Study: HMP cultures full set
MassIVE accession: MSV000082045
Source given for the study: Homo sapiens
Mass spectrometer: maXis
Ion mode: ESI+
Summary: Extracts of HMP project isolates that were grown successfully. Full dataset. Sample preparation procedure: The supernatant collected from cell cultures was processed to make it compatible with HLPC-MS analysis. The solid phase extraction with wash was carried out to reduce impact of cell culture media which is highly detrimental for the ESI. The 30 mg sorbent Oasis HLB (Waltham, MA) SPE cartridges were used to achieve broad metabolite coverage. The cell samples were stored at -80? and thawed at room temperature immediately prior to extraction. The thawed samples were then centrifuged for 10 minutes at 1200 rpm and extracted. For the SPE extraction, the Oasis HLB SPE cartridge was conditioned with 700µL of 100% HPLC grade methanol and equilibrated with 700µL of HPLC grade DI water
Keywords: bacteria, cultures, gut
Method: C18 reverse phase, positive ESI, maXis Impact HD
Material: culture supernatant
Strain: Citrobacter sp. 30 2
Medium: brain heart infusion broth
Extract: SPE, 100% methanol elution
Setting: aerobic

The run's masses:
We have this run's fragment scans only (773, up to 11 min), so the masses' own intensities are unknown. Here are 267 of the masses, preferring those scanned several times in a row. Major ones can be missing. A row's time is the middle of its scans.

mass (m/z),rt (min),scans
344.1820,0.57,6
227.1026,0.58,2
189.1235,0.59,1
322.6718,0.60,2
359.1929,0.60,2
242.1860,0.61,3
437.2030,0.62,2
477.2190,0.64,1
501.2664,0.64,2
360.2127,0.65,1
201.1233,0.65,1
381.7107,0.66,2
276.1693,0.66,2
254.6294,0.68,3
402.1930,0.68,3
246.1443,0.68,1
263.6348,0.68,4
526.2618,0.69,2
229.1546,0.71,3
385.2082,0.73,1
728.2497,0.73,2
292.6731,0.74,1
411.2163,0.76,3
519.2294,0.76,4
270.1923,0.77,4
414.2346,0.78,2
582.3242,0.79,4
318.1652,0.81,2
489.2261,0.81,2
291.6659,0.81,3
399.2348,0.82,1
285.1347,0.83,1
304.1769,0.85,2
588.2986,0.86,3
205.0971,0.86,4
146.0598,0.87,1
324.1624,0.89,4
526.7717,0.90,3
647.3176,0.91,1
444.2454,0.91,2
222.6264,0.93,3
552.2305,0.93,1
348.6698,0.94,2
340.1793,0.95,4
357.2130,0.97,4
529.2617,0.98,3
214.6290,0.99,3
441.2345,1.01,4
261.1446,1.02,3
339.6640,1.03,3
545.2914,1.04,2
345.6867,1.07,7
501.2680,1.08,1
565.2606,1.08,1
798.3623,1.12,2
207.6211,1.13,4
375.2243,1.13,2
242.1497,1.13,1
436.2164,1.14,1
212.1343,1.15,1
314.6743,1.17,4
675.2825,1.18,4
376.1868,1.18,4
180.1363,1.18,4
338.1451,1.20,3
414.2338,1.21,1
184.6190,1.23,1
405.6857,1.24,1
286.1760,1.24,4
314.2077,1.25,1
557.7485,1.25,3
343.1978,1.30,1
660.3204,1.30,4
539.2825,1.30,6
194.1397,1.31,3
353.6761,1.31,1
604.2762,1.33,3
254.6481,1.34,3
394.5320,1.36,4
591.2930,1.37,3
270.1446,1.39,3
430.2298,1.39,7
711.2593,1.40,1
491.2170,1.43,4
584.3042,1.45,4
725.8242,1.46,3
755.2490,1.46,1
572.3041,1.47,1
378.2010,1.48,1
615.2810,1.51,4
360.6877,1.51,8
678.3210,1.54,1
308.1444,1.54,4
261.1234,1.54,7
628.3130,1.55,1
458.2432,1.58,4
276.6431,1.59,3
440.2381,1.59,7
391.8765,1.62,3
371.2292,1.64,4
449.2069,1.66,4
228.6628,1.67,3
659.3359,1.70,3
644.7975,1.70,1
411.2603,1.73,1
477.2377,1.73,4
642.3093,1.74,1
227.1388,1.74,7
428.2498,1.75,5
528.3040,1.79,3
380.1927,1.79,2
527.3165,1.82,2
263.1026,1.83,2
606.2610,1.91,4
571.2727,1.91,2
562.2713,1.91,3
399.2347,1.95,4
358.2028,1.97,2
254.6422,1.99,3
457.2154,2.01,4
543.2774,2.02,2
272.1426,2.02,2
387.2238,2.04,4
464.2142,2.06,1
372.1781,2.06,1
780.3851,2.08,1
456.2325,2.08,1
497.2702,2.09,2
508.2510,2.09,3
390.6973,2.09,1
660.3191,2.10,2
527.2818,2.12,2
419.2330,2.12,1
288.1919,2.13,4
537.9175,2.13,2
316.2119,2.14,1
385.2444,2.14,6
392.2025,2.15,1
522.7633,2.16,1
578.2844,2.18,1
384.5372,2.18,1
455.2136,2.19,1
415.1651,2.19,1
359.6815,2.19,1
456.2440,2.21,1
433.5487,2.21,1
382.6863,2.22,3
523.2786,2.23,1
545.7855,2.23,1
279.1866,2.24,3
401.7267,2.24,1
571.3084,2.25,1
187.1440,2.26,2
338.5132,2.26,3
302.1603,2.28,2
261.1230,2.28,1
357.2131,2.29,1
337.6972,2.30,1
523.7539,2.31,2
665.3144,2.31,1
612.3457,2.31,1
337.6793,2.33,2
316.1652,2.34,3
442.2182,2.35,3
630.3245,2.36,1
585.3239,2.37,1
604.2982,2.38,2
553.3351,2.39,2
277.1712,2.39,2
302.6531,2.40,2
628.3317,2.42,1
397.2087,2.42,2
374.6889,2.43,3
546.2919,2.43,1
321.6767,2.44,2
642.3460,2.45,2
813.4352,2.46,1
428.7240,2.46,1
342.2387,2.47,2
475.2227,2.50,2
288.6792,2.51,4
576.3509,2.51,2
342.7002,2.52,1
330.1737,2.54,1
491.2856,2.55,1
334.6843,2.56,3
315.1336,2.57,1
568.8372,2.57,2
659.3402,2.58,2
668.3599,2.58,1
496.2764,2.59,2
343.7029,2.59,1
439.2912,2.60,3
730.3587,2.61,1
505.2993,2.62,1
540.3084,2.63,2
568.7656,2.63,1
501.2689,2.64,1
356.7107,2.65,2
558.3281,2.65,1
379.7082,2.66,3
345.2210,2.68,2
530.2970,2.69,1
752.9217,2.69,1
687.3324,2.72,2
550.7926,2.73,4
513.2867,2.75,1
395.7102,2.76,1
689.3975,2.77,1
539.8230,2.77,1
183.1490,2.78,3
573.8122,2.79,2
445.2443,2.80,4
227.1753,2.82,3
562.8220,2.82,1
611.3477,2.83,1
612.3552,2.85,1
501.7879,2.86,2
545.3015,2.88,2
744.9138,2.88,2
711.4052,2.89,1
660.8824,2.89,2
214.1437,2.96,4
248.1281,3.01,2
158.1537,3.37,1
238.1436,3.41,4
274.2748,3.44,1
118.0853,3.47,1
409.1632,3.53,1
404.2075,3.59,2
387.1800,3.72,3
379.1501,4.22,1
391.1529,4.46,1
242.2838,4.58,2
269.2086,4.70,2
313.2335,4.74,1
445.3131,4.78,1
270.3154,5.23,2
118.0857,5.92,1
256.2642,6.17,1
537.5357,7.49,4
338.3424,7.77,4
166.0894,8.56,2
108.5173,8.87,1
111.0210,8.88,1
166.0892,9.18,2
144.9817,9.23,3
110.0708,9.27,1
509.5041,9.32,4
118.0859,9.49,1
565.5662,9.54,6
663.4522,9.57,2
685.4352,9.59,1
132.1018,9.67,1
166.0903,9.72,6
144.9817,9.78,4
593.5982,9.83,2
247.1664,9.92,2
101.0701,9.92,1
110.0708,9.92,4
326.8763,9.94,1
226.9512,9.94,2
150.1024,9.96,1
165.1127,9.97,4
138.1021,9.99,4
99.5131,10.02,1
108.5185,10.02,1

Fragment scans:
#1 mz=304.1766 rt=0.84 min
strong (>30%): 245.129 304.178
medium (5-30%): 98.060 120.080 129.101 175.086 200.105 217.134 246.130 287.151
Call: [M+H]+ of C15H21N5O2; probably N=C(N)NCCCC1NC(=O)C(Cc2ccccc2)NC1=O or a near isomer. Likely class: Carboxylic acids and derivatives.
Peaks:
- 304.178 = precursor
- 287.151 = C15H19N4O2+ loss of NH3
- 245.129 = C14H17N2O2+ loss of CH5N3
- 217.134 = C13H17N2O+ loss of C2H5N3O
- 200.105 = C11H12N4+•
- 175.086 = C10H11N2O+
- 120.080 = C8H10N+
- 98.060 = C5H8NO+

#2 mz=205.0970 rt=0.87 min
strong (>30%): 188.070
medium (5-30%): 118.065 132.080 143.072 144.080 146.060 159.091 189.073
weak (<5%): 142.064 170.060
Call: Tryptophan, C11H12N2O2, [M+H]+, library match (level 2). SMILES NC(Cc1c[nH]c2ccccc12)C(=O)O Could also be O=C(O)CNCc1c[nH]c2ccccc12. Belongs to Indoles and derivatives.
Peaks:
- 188.070 = C11H10NO2+ loss of NH3
- 170.060 = C11H8NO+ loss of H2O + NH3
- 159.091 = C10H11N2+ loss of CH2O2
- 146.060 = C9H8NO+ loss of C2H5NO
- 144.080 = C10H10N+ loss of CH3NO2
- 142.064 = C10H8N+ loss of CH5NO2
- 132.080 = C9H10N+ loss of C2H3NO2
- 118.065 = C8H8N+ loss of C3H5NO2

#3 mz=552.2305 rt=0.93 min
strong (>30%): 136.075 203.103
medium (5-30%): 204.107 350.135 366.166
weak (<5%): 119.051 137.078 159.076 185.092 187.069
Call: Tentatively CC(NC(=O)C(N)CC(=O)O)C(=O)NC(Cc1ccc(O)cc1)C(=O)N1CCCC1C(=O)NC(CO)C(=O)O or a related isomer (C24H33N5O10, [M+H]+). Likely class: Polypeptides.
Peaks:
- 366.166 = C17H24N3O6+
- 350.135 = C16H20N3O6+
- 203.103 = C8H15N2O4+
- 159.076 = C6H11N2O3+
- 136.075 = C8H10NO+

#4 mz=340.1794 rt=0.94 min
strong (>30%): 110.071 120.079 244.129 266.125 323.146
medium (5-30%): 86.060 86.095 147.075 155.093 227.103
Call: [M+H]+ of C18H21N5O2; probably Alogliptin, Cn1c(=O)cc(N2CCCC(N)C2)n(Cc2ccccc2C#N)c1=O or a near isomer. A better scan would help confirm this.
Chance of each structure for C18H21N5O2 [M+H]+:
- Alogliptin, Cn1c(=O)cc(N2CCCC(N)C2)n(Cc2ccccc2C#N)c1=O 42%
- other 58%
Peaks:
- 227.103 = C13H13N3O+•
- 155.093 = C6H11N4O+
- 110.071 = C5H8N3+
- 86.095 = C5H12N+
- 86.060 = C4H8NO+

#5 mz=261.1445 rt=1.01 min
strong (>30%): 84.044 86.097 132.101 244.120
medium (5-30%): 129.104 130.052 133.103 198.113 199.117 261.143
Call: Formula C11H20N2O5, ion [M+H]+. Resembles gamma-Glutamylleucine (CC(C)CC(NC(=O)CCC(N)C(=O)O)C(=O)O) but not peak for peak; possibly an isomer. Compound class: Carboxylic acids and derivatives.
Peaks:
- 261.143 = precursor
- 198.113 = C10H16NO3+ loss of CH5NO2
- 132.101 = C6H14NO2+
- 130.052 = C8H6N2+•
- 86.097 = C5H12N+
- 84.044 = C4H6NO+

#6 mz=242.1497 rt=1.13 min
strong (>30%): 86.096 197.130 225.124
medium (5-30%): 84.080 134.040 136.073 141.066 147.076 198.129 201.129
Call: Tentatively CC(C)CC1NC(=O)C(CCC(N)=O)NC1=O or a related isomer (C11H19N3O3, [M+H]+). Likely class: Carboxylic acids and derivatives.
Peaks:
- 225.124 = C11H17N2O3+ loss of NH3
- 147.076 = C5H11N2O3+ loss of C6H9N
- 141.066 = C6H9N2O2+
- 86.096 = C5H12N+
- 84.080 = C5H10N+

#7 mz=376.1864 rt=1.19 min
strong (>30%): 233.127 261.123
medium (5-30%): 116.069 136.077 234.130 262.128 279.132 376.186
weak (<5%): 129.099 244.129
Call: [M+H]+ of C19H25N3O5; probably Pro-Tyr-Pro, O=C(NC(Cc1ccc(O)cc1)C(=O)N1CCCC1C(=O)O)C1CCCN1 or a near isomer.
Peaks:
- 376.186 = precursor
- 279.132 = C14H19N2O4+ loss of C5H7NO
- 261.123 = C14H17N2O3+
- 233.127 = C13H17N2O2+

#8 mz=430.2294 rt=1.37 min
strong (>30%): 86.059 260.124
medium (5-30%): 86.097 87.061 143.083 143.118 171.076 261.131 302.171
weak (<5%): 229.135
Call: Ion C18H32N5O7+, likely [M+H]+ of C18H31N5O7; structure open. Likely class: Carboxylic acids and derivatives.
Chance of each structure for C18H31N5O7 [M+H]+:
- CC(C)CC(NC(=O)CN)C(=O)N1CC(O)CC1C(=O)NCC(=O)NC(C)C(=O)O (in silico) 8%
- CCC(C)C(NC(=O)CN)C(=O)N1CC(O)CC1C(=O)NCC(=O)NC(C)C(=O)O (in silico) 3%
- other 89%
Peaks:
- 302.171 = C13H24N3O5+
- 261.131 = C12H21O6+
- 260.124 = C10H18N3O5+
- 171.076 = C7H11N2O3+
- 143.118 = C7H15N2O+
- 86.059 = C4H8NO+

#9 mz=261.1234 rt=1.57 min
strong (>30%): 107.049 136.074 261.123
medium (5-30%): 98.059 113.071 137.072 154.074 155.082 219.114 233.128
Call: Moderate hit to cyclo(tyrosyl-prolyl), O=C1C(Cc2ccc(O)cc2)N=C(O)C2CCCN12; C14H16N2O3 as [M+H]+. The formula is firmer than the structure. Compound class: Organic acids and derivatives / Carboxylic acids and derivatives.
Peaks:
- 261.123 = precursor
- 233.128 = C13H17N2O2+ loss of CO
- 155.082 = C7H11N2O2+
- 154.074 = C7H10N2O2+•
- 136.074 = C8H10NO+
- 113.071 = C5H9N2O+
- 107.049 = C7H7O+
- 98.059 = C5H8NO+

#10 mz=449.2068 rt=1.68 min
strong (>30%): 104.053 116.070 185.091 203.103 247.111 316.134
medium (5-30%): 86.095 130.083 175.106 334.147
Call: [M+H]+ of C18H32N4O7S; probably CSCCC(NC(=O)C(NC(=O)C(N)C(C)O)C(C)O)C(=O)N1CCCC1C(=O)O or a near isomer. Likely class: Carboxylic acids and derivatives.
Peaks:
- 247.111 = C10H19N2O3S+
- 203.103 = C8H15N2O4+
- 185.091 = C8H13N2O3+
- 175.106 = C7H15N2O3+
- 116.070 = C5H10NO2+
- 104.053 = C4H10NS+

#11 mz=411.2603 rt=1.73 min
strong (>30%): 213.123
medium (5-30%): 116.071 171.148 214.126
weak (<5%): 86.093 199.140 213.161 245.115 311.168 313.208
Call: Tentatively CC(C)C(N)C(=O)NC(C(=O)N1CCCC1C(=O)N1CCCC1C(=O)O)C(C)C or a related isomer (C20H34N4O5, [M+H]+). A better scan would help confirm this.
Peaks:
- 213.123 = C10H17N2O3+
- 171.148 = C9H19N2O+
- 116.071 = C5H10NO2+

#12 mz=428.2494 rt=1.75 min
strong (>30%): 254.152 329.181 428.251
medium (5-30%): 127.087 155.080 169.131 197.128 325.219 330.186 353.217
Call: [M+H]+ of C19H33N5O6; probably CC(C)C(N)C(=O)N1CCCC1C(=O)NCC(=O)NC(C(=O)NCC(=O)O)C(C)C or a near isomer. Likely class: Polypeptides.
Peaks:
- 428.251 = precursor
- 353.217 = C17H29N4O4+ loss of C2H5NO2
- 329.181 = C14H25N4O5+ loss of C5H9NO
- 254.152 = C17H20NO+
- 197.128 = C10H17N2O2+
- 155.080 = C7H11N2O2+
- 127.087 = C6H11N2O+

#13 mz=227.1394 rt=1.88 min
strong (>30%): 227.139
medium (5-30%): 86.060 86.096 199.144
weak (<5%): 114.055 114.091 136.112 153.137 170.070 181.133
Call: C11H18N2O3, seen as [M+H]+. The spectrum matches cyclo(L-Leu-L-4-Hyp), CC(C)CC1NC(=O)C2CC(O)CN2C1=O (MSI level 2). Stereochemistry is not determined. Class: Carboxylic acids and derivatives.
Peaks:
- 227.139 = precursor
- 199.144 = C10H19N2O2+ loss of CO
- 181.133 = C10H17N2O+ loss of CH2O2
- 136.112 = C9H14N+ loss of C2H5NO3
- 114.091 = C6H12NO+
- 114.055 = C5H8NO2+
- 86.096 = C5H12N+
- 86.060 = C4H8NO+

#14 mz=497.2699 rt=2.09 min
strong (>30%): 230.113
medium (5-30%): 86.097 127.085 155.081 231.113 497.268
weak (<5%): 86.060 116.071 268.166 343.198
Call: Tentatively CCC(C)C(NC(=O)C1CCCN1C(=O)CN)C(=O)N1CCCC1C(=O)NC(CC(N)=O)C(=O)O or a related isomer (C22H36N6O7, [M+H]+). Likely class: Polypeptides.
Peaks:
- 497.268 = precursor
- 268.166 = C13H22N3O3+
- 231.113 = C13H15N2O2+
- 230.113 = C9H16N3O4+
- 155.081 = C7H11N2O2+
- 86.097 = C5H12N+

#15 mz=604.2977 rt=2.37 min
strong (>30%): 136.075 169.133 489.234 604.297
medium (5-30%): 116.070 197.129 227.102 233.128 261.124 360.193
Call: [M+H]+ of C29H41N5O9; probably beta-casochemotide-1, CC(C)C(NC(=O)C1CCCN1C(=O)C(N)Cc1ccc(O)cc1)C(=O)NC(CCC(=O)O)C(=O)N1CCCC1C(=O)O or a near isomer. Likely class: Polypeptides.
Peaks:
- 604.297 = precursor
- 489.234 = C24H33N4O7+
- 261.124 = C14H17N2O3+
- 233.128 = C13H17N2O2+
- 227.102 = C10H15N2O4+
- 197.129 = C10H17N2O2+
- 169.133 = C9H17N2O+
- 136.075 = C8H10NO+
- 116.070 = C5H10NO2+

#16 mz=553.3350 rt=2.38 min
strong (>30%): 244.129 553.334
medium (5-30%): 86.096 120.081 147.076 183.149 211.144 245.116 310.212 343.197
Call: Tentatively CC(C)CC(N)C(=O)N1CCCC1C(=O)NC(C(=O)N1CCCC1C(=O)NC(CCC(N)=O)C(=O)O)C(C)C or a related isomer (C26H44N6O7, [M+H]+).
Peaks:
- 553.334 = precursor
- 343.197 = C15H27N4O5+
- 310.212 = C16H28N3O3+
- 245.116 = C15H17O3+
- 244.129 = C10H18N3O4+
- 211.144 = C11H19N2O2+
- 183.149 = C10H19N2O+
- 147.076 = C5H11N2O3+
- 120.081 = C8H10N+
- 86.096 = C5H12N+

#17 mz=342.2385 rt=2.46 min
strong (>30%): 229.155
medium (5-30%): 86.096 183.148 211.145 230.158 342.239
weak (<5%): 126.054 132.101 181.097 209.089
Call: Putatively diprotin A (C17H31N3O4, [M+H]+): CCC(C)C(N)C(=O)N1CCCC1C(=O)NC(C(=O)O)C(C)CC Stereochemistry is not determined. Belongs to Carboxylic acids and derivatives.
Peaks:
- 342.239 = precursor
- 229.155 = C11H21N2O3+
- 211.145 = C11H19N2O2+
- 183.148 = C10H19N2O+
- 132.101 = C6H14NO2+
- 126.054 = C6H8NO2+
- 86.096 = C5H12N+

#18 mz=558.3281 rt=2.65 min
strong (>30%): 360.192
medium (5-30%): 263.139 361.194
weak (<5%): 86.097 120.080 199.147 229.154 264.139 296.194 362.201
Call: [M+H]+ of C29H43N5O6; probably CC(C)C(N)C(=O)NC(C(=O)N1CCCC1C(=O)N1CCCC1C(=O)NC(Cc1ccccc1)C(=O)O)C(C)C or a near isomer. Likely class: Polypeptides.
Peaks:
- 360.192 = C19H26N3O4+
- 263.139 = C14H19N2O3+

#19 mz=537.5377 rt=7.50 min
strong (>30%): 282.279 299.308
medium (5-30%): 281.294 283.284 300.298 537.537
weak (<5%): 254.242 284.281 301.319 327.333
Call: Tentatively N-[2-(hexadecanoylamino)ethyl]hexadecanamide, CCCCCCCCCCCCCCCC(=O)NCCNC(=O)CCCCCCCCCCCCCCC or a related isomer (C34H68N2O2, [M+H]+). Likely class: Fatty Acyls.
Peaks:
- 537.537 = precursor
- 282.279 = C18H36NO+
- 281.294 = C18H37N2+

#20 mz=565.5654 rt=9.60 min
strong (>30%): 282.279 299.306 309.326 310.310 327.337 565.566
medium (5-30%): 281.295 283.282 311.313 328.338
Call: [M+H]+ of C36H72N2O2; probably N-[2-(hexadecanoylamino)ethyl]octadecanamide, CCCCCCCCCCCCCCCCCC(=O)NCCNC(=O)CCCCCCCCCCCCCCC or a near isomer. Likely class: Fatty Acyls.
Peaks:
- 565.566 = precursor
- 327.337 = C20H43N2O+
- 310.310 = C20H40NO+
- 309.326 = C20H41N2+
- 299.306 = C18H39N2O+
- 282.279 = C18H36NO+
- 281.295 = C18H37N2+

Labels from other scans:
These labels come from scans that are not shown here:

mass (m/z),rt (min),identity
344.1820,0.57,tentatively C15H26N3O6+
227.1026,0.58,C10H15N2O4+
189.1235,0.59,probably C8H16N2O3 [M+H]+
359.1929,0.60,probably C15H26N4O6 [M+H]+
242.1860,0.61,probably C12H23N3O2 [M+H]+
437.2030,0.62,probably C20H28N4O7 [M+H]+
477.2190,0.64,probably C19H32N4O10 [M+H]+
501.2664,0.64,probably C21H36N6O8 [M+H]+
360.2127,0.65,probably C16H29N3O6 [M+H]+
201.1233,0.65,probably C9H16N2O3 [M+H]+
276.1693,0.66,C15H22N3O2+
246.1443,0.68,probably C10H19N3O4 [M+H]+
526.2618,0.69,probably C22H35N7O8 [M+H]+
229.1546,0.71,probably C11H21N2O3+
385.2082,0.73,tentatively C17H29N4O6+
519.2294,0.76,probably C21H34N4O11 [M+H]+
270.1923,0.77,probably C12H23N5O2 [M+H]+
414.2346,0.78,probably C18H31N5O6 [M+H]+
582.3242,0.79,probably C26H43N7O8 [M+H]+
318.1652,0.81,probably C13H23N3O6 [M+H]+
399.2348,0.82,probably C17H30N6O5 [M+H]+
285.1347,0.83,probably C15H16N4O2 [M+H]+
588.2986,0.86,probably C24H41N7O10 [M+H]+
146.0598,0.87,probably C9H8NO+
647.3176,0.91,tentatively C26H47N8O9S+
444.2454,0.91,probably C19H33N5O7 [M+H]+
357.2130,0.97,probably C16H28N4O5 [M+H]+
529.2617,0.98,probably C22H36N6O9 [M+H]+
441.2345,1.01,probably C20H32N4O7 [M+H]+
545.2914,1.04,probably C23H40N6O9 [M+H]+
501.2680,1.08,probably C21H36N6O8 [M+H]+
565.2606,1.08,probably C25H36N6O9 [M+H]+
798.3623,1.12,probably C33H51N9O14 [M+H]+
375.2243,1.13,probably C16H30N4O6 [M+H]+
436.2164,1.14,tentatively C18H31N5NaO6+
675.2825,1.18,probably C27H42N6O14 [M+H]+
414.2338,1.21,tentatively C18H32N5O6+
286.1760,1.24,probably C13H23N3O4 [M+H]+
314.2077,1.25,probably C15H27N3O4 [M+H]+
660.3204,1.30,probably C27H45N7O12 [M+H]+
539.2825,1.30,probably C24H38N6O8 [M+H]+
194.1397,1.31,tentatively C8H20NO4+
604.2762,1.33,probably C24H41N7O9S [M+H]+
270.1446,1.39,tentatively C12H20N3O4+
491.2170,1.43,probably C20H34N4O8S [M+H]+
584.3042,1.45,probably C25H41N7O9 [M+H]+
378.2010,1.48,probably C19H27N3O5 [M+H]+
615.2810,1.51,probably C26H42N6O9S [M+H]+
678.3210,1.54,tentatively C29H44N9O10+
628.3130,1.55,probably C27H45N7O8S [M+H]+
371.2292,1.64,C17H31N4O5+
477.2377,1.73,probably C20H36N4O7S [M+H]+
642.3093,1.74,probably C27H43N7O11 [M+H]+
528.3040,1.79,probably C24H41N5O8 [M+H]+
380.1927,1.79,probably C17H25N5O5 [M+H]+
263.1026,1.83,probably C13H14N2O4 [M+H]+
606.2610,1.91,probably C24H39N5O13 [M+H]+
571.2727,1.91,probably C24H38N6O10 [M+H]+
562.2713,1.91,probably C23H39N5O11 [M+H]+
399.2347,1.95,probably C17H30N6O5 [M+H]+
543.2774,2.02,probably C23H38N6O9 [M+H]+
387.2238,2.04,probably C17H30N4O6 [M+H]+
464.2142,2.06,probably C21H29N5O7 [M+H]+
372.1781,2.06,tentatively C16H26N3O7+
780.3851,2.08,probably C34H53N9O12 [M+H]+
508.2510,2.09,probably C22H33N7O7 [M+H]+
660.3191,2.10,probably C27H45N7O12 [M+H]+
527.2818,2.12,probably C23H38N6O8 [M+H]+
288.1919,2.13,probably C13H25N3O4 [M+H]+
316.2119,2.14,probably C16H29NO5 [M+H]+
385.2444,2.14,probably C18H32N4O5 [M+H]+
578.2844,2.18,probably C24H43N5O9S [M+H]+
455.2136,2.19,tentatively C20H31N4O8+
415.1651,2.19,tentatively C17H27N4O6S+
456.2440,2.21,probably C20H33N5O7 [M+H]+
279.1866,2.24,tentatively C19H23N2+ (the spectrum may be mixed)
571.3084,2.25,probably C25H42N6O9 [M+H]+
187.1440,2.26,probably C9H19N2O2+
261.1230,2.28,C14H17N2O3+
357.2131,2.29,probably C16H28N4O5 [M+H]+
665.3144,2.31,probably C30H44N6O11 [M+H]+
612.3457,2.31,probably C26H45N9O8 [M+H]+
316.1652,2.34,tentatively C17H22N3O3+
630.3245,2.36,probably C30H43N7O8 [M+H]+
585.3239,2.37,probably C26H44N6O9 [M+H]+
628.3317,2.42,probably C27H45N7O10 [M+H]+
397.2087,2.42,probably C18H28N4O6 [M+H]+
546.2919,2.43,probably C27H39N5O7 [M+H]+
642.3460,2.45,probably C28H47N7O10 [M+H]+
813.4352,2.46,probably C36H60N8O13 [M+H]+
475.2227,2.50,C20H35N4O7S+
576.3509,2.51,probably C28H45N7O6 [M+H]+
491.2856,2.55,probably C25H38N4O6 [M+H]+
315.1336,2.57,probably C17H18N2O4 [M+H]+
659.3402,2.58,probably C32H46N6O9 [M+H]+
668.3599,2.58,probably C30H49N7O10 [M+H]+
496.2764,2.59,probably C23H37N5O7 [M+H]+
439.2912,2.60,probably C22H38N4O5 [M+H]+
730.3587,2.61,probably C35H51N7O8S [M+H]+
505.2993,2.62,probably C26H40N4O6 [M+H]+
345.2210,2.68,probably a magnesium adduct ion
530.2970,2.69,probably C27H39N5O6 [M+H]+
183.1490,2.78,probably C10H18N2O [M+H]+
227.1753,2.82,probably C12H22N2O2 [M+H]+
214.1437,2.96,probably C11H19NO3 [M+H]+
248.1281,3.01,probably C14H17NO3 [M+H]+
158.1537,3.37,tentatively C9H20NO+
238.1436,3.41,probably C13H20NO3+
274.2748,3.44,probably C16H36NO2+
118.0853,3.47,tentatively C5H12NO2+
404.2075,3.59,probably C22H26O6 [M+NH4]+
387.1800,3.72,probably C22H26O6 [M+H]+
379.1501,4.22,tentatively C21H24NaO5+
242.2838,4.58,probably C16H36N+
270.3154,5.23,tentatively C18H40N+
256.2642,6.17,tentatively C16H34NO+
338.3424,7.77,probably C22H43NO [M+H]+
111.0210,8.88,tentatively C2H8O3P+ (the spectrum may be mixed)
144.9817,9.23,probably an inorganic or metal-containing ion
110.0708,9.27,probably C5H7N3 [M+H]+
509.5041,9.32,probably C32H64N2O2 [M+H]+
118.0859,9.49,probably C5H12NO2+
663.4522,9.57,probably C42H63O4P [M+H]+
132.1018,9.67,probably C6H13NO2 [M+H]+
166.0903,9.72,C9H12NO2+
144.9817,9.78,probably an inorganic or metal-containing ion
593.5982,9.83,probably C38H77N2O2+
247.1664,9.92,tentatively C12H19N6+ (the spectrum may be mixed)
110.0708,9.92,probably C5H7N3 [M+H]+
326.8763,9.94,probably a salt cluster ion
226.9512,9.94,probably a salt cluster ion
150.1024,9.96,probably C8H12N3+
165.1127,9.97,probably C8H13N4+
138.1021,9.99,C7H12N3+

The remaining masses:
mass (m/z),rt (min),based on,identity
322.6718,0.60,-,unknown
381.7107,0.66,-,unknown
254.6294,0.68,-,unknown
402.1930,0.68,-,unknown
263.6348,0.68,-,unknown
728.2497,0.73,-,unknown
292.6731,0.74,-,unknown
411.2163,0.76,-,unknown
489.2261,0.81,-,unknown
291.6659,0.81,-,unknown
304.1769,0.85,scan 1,"likely N=C(N)NCCCC1NC(=O)C(Cc2ccccc2)NC1=O or an isomer, C15H21N5O2 [M+H]+"
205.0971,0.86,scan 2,"putatively Tryptophan or an isomer, C11H12N2O2 [M+H]+"
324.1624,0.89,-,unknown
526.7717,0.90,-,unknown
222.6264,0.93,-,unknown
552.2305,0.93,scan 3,"tentatively CC(NC(=O)C(N)CC(=O)O)C(=O)NC(Cc1ccc(O)cc1)C(=O)N1CCCC1C(=O)NC(CO)C(=O)O or an isomer, C24H33N5O10 [M+H]+"
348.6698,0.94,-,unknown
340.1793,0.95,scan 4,"likely Alogliptin or an isomer, C18H21N5O2 [M+H]+"
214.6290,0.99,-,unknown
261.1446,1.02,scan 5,"tentatively gamma-Glutamylleucine or an isomer, C11H20N2O5 [M+H]+"
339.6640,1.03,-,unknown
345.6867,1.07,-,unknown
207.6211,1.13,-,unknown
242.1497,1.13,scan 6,"tentatively CC(C)CC1NC(=O)C(CCC(N)=O)NC1=O or an isomer, C11H19N3O3 [M+H]+"
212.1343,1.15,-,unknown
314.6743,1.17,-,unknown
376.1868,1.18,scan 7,"likely Pro-Tyr-Pro or an isomer, C19H25N3O5 [M+H]+"
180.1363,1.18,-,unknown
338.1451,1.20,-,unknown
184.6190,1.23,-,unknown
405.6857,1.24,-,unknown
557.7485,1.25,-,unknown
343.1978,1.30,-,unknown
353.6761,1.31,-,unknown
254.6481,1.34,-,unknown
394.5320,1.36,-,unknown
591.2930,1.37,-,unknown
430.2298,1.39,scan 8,probably C18H31N5O7 [M+H]+
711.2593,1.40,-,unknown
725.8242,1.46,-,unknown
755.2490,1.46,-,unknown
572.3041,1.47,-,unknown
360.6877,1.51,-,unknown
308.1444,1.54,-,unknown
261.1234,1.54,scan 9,"tentatively cyclo(tyrosyl-prolyl) or an isomer, C14H16N2O3 [M+H]+"
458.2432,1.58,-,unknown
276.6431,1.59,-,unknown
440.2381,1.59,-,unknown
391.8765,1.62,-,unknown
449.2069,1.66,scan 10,"likely CSCCC(NC(=O)C(NC(=O)C(N)C(C)O)C(C)O)C(=O)N1CCCC1C(=O)O or an isomer, C18H32N4O7S [M+H]+"
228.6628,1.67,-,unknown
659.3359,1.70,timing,probably [M+NH4]+ of the molecule that gives 642.3093 (C27H43N7O11)
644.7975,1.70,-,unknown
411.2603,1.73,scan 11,"tentatively CC(C)C(N)C(=O)NC(C(=O)N1CCCC1C(=O)N1CCCC1C(=O)O)C(C)C or an isomer, C20H34N4O5 [M+H]+"
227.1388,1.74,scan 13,"putatively cyclo(L-Leu-L-4-Hyp) or an isomer, C11H18N2O3 [M+H]+"
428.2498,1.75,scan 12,"likely CC(C)C(N)C(=O)N1CCCC1C(=O)NCC(=O)NC(C(=O)NCC(=O)O)C(C)C or an isomer, C19H33N5O6 [M+H]+"
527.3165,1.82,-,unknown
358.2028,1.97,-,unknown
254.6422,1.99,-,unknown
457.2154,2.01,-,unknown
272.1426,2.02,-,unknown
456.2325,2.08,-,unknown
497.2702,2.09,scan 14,"tentatively CCC(C)C(NC(=O)C1CCCN1C(=O)CN)C(=O)N1CCCC1C(=O)NC(CC(N)=O)C(=O)O or an isomer, C22H36N6O7 [M+H]+"
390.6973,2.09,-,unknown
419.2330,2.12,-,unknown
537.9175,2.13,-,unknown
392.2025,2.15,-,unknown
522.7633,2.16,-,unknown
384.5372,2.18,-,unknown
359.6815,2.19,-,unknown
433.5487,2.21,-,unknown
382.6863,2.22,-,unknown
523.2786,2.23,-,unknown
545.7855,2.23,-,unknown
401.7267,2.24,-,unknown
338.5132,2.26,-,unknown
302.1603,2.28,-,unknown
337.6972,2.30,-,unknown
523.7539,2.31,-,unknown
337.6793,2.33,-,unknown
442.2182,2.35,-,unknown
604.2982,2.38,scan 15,"likely beta-casochemotide-1 or an isomer, C29H41N5O9 [M+H]+"
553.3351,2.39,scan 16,"tentatively CC(C)CC(N)C(=O)N1CCCC1C(=O)NC(C(=O)N1CCCC1C(=O)NC(CCC(N)=O)C(=O)O)C(C)C or an isomer, C26H44N6O7 [M+H]+"
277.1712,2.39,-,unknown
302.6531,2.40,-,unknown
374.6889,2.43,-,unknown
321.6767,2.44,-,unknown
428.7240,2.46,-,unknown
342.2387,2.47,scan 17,"putatively diprotin A or an isomer, C17H31N3O4 [M+H]+"
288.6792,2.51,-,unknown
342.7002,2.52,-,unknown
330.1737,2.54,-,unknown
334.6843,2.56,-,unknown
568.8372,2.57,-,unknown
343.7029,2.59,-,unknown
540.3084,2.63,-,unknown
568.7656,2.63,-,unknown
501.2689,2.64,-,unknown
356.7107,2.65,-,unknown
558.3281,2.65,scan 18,"likely CC(C)C(N)C(=O)NC(C(=O)N1CCCC1C(=O)N1CCCC1C(=O)NC(Cc1ccccc1)C(=O)O)C(C)C or an isomer, C29H43N5O6 [M+H]+"
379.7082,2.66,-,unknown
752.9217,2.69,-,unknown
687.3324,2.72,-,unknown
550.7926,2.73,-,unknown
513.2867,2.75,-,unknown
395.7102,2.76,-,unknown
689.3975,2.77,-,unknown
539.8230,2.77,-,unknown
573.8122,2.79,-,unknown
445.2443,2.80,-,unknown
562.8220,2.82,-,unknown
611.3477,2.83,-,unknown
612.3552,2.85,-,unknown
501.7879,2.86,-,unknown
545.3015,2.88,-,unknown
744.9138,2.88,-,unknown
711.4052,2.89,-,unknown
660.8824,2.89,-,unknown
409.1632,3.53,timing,probably [M+Na]+ of the molecule that gives 404.2075 (C22H26O6)
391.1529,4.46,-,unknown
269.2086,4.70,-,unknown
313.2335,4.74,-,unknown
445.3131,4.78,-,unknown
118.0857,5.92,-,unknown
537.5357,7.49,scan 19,"tentatively N-[2-(hexadecanoylamino)ethyl]hexadecanamide or an isomer, C34H68N2O2 [M+H]+, usually a lab contaminant"
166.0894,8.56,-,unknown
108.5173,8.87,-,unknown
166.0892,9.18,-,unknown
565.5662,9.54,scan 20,"likely N-[2-(hexadecanoylamino)ethyl]octadecanamide or an isomer, C36H72N2O2 [M+H]+, usually a lab contaminant"
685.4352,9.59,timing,probably [M+Na]+ of the molecule that gives 663.4522 (C42H63O4P)
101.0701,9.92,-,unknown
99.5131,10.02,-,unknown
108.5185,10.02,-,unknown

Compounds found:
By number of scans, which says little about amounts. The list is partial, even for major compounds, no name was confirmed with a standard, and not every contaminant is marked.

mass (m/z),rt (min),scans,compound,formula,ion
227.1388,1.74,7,putatively cyclo(L-Leu-L-4-Hyp) or an isomer,C11H18N2O3,[M+H]+
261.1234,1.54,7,tentatively cyclo(tyrosyl-prolyl) or an isomer,C14H16N2O3,[M+H]+
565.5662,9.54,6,"likely N-[2-(hexadecanoylamino)ethyl]octadecanamide or an isomer, usually a lab contaminant",C36H72N2O2,[M+H]+
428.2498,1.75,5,likely CC(C)C(N)C(=O)N1CCCC1C(=O)NCC(=O)NC(C(=O)NCC(=O)O)C(C)C or an isomer,C19H33N5O6,[M+H]+
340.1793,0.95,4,likely Alogliptin or an isomer,C18H21N5O2,[M+H]+
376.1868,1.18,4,likely Pro-Tyr-Pro or an isomer,C19H25N3O5,[M+H]+
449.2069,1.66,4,likely CSCCC(NC(=O)C(NC(=O)C(N)C(C)O)C(C)O)C(=O)N1CCCC1C(=O)O or an isomer,C18H32N4O7S,[M+H]+
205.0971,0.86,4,putatively Tryptophan or an isomer,C11H12N2O2,[M+H]+
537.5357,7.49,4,"tentatively N-[2-(hexadecanoylamino)ethyl]hexadecanamide or an isomer, usually a lab contaminant",C34H68N2O2,[M+H]+
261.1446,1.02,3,tentatively gamma-Glutamylleucine or an isomer,C11H20N2O5,[M+H]+
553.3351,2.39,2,tentatively CC(C)CC(N)C(=O)N1CCCC1C(=O)NC(C(=O)N1CCCC1C(=O)NC(CCC(N)=O)C(=O)O)C(C)C or an isomer,C26H44N6O7,[M+H]+
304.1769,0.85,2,likely N=C(N)NCCCC1NC(=O)C(Cc2ccccc2)NC1=O or an isomer,C15H21N5O2,[M+H]+
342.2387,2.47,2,putatively diprotin A or an isomer,C17H31N3O4,[M+H]+
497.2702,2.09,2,tentatively CCC(C)C(NC(=O)C1CCCN1C(=O)CN)C(=O)N1CCCC1C(=O)NC(CC(N)=O)C(=O)O or an isomer,C22H36N6O7,[M+H]+
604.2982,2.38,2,likely beta-casochemotide-1 or an isomer,C29H41N5O9,[M+H]+
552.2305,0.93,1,tentatively CC(NC(=O)C(N)CC(=O)O)C(=O)NC(Cc1ccc(O)cc1)C(=O)N1CCCC1C(=O)NC(CO)C(=O)O or an isomer,C24H33N5O10,[M+H]+
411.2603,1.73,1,tentatively CC(C)C(N)C(=O)NC(C(=O)N1CCCC1C(=O)N1CCCC1C(=O)O)C(C)C or an isomer,C20H34N4O5,[M+H]+
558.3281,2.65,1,likely CC(C)C(N)C(=O)NC(C(=O)N1CCCC1C(=O)N1CCCC1C(=O)NC(Cc1ccccc1)C(=O)O)C(C)C or an isomer,C29H43N5O6,[M+H]+
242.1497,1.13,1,tentatively CC(C)CC1NC(=O)C(CCC(N)=O)NC1=O or an isomer,C11H19N3O3,[M+H]+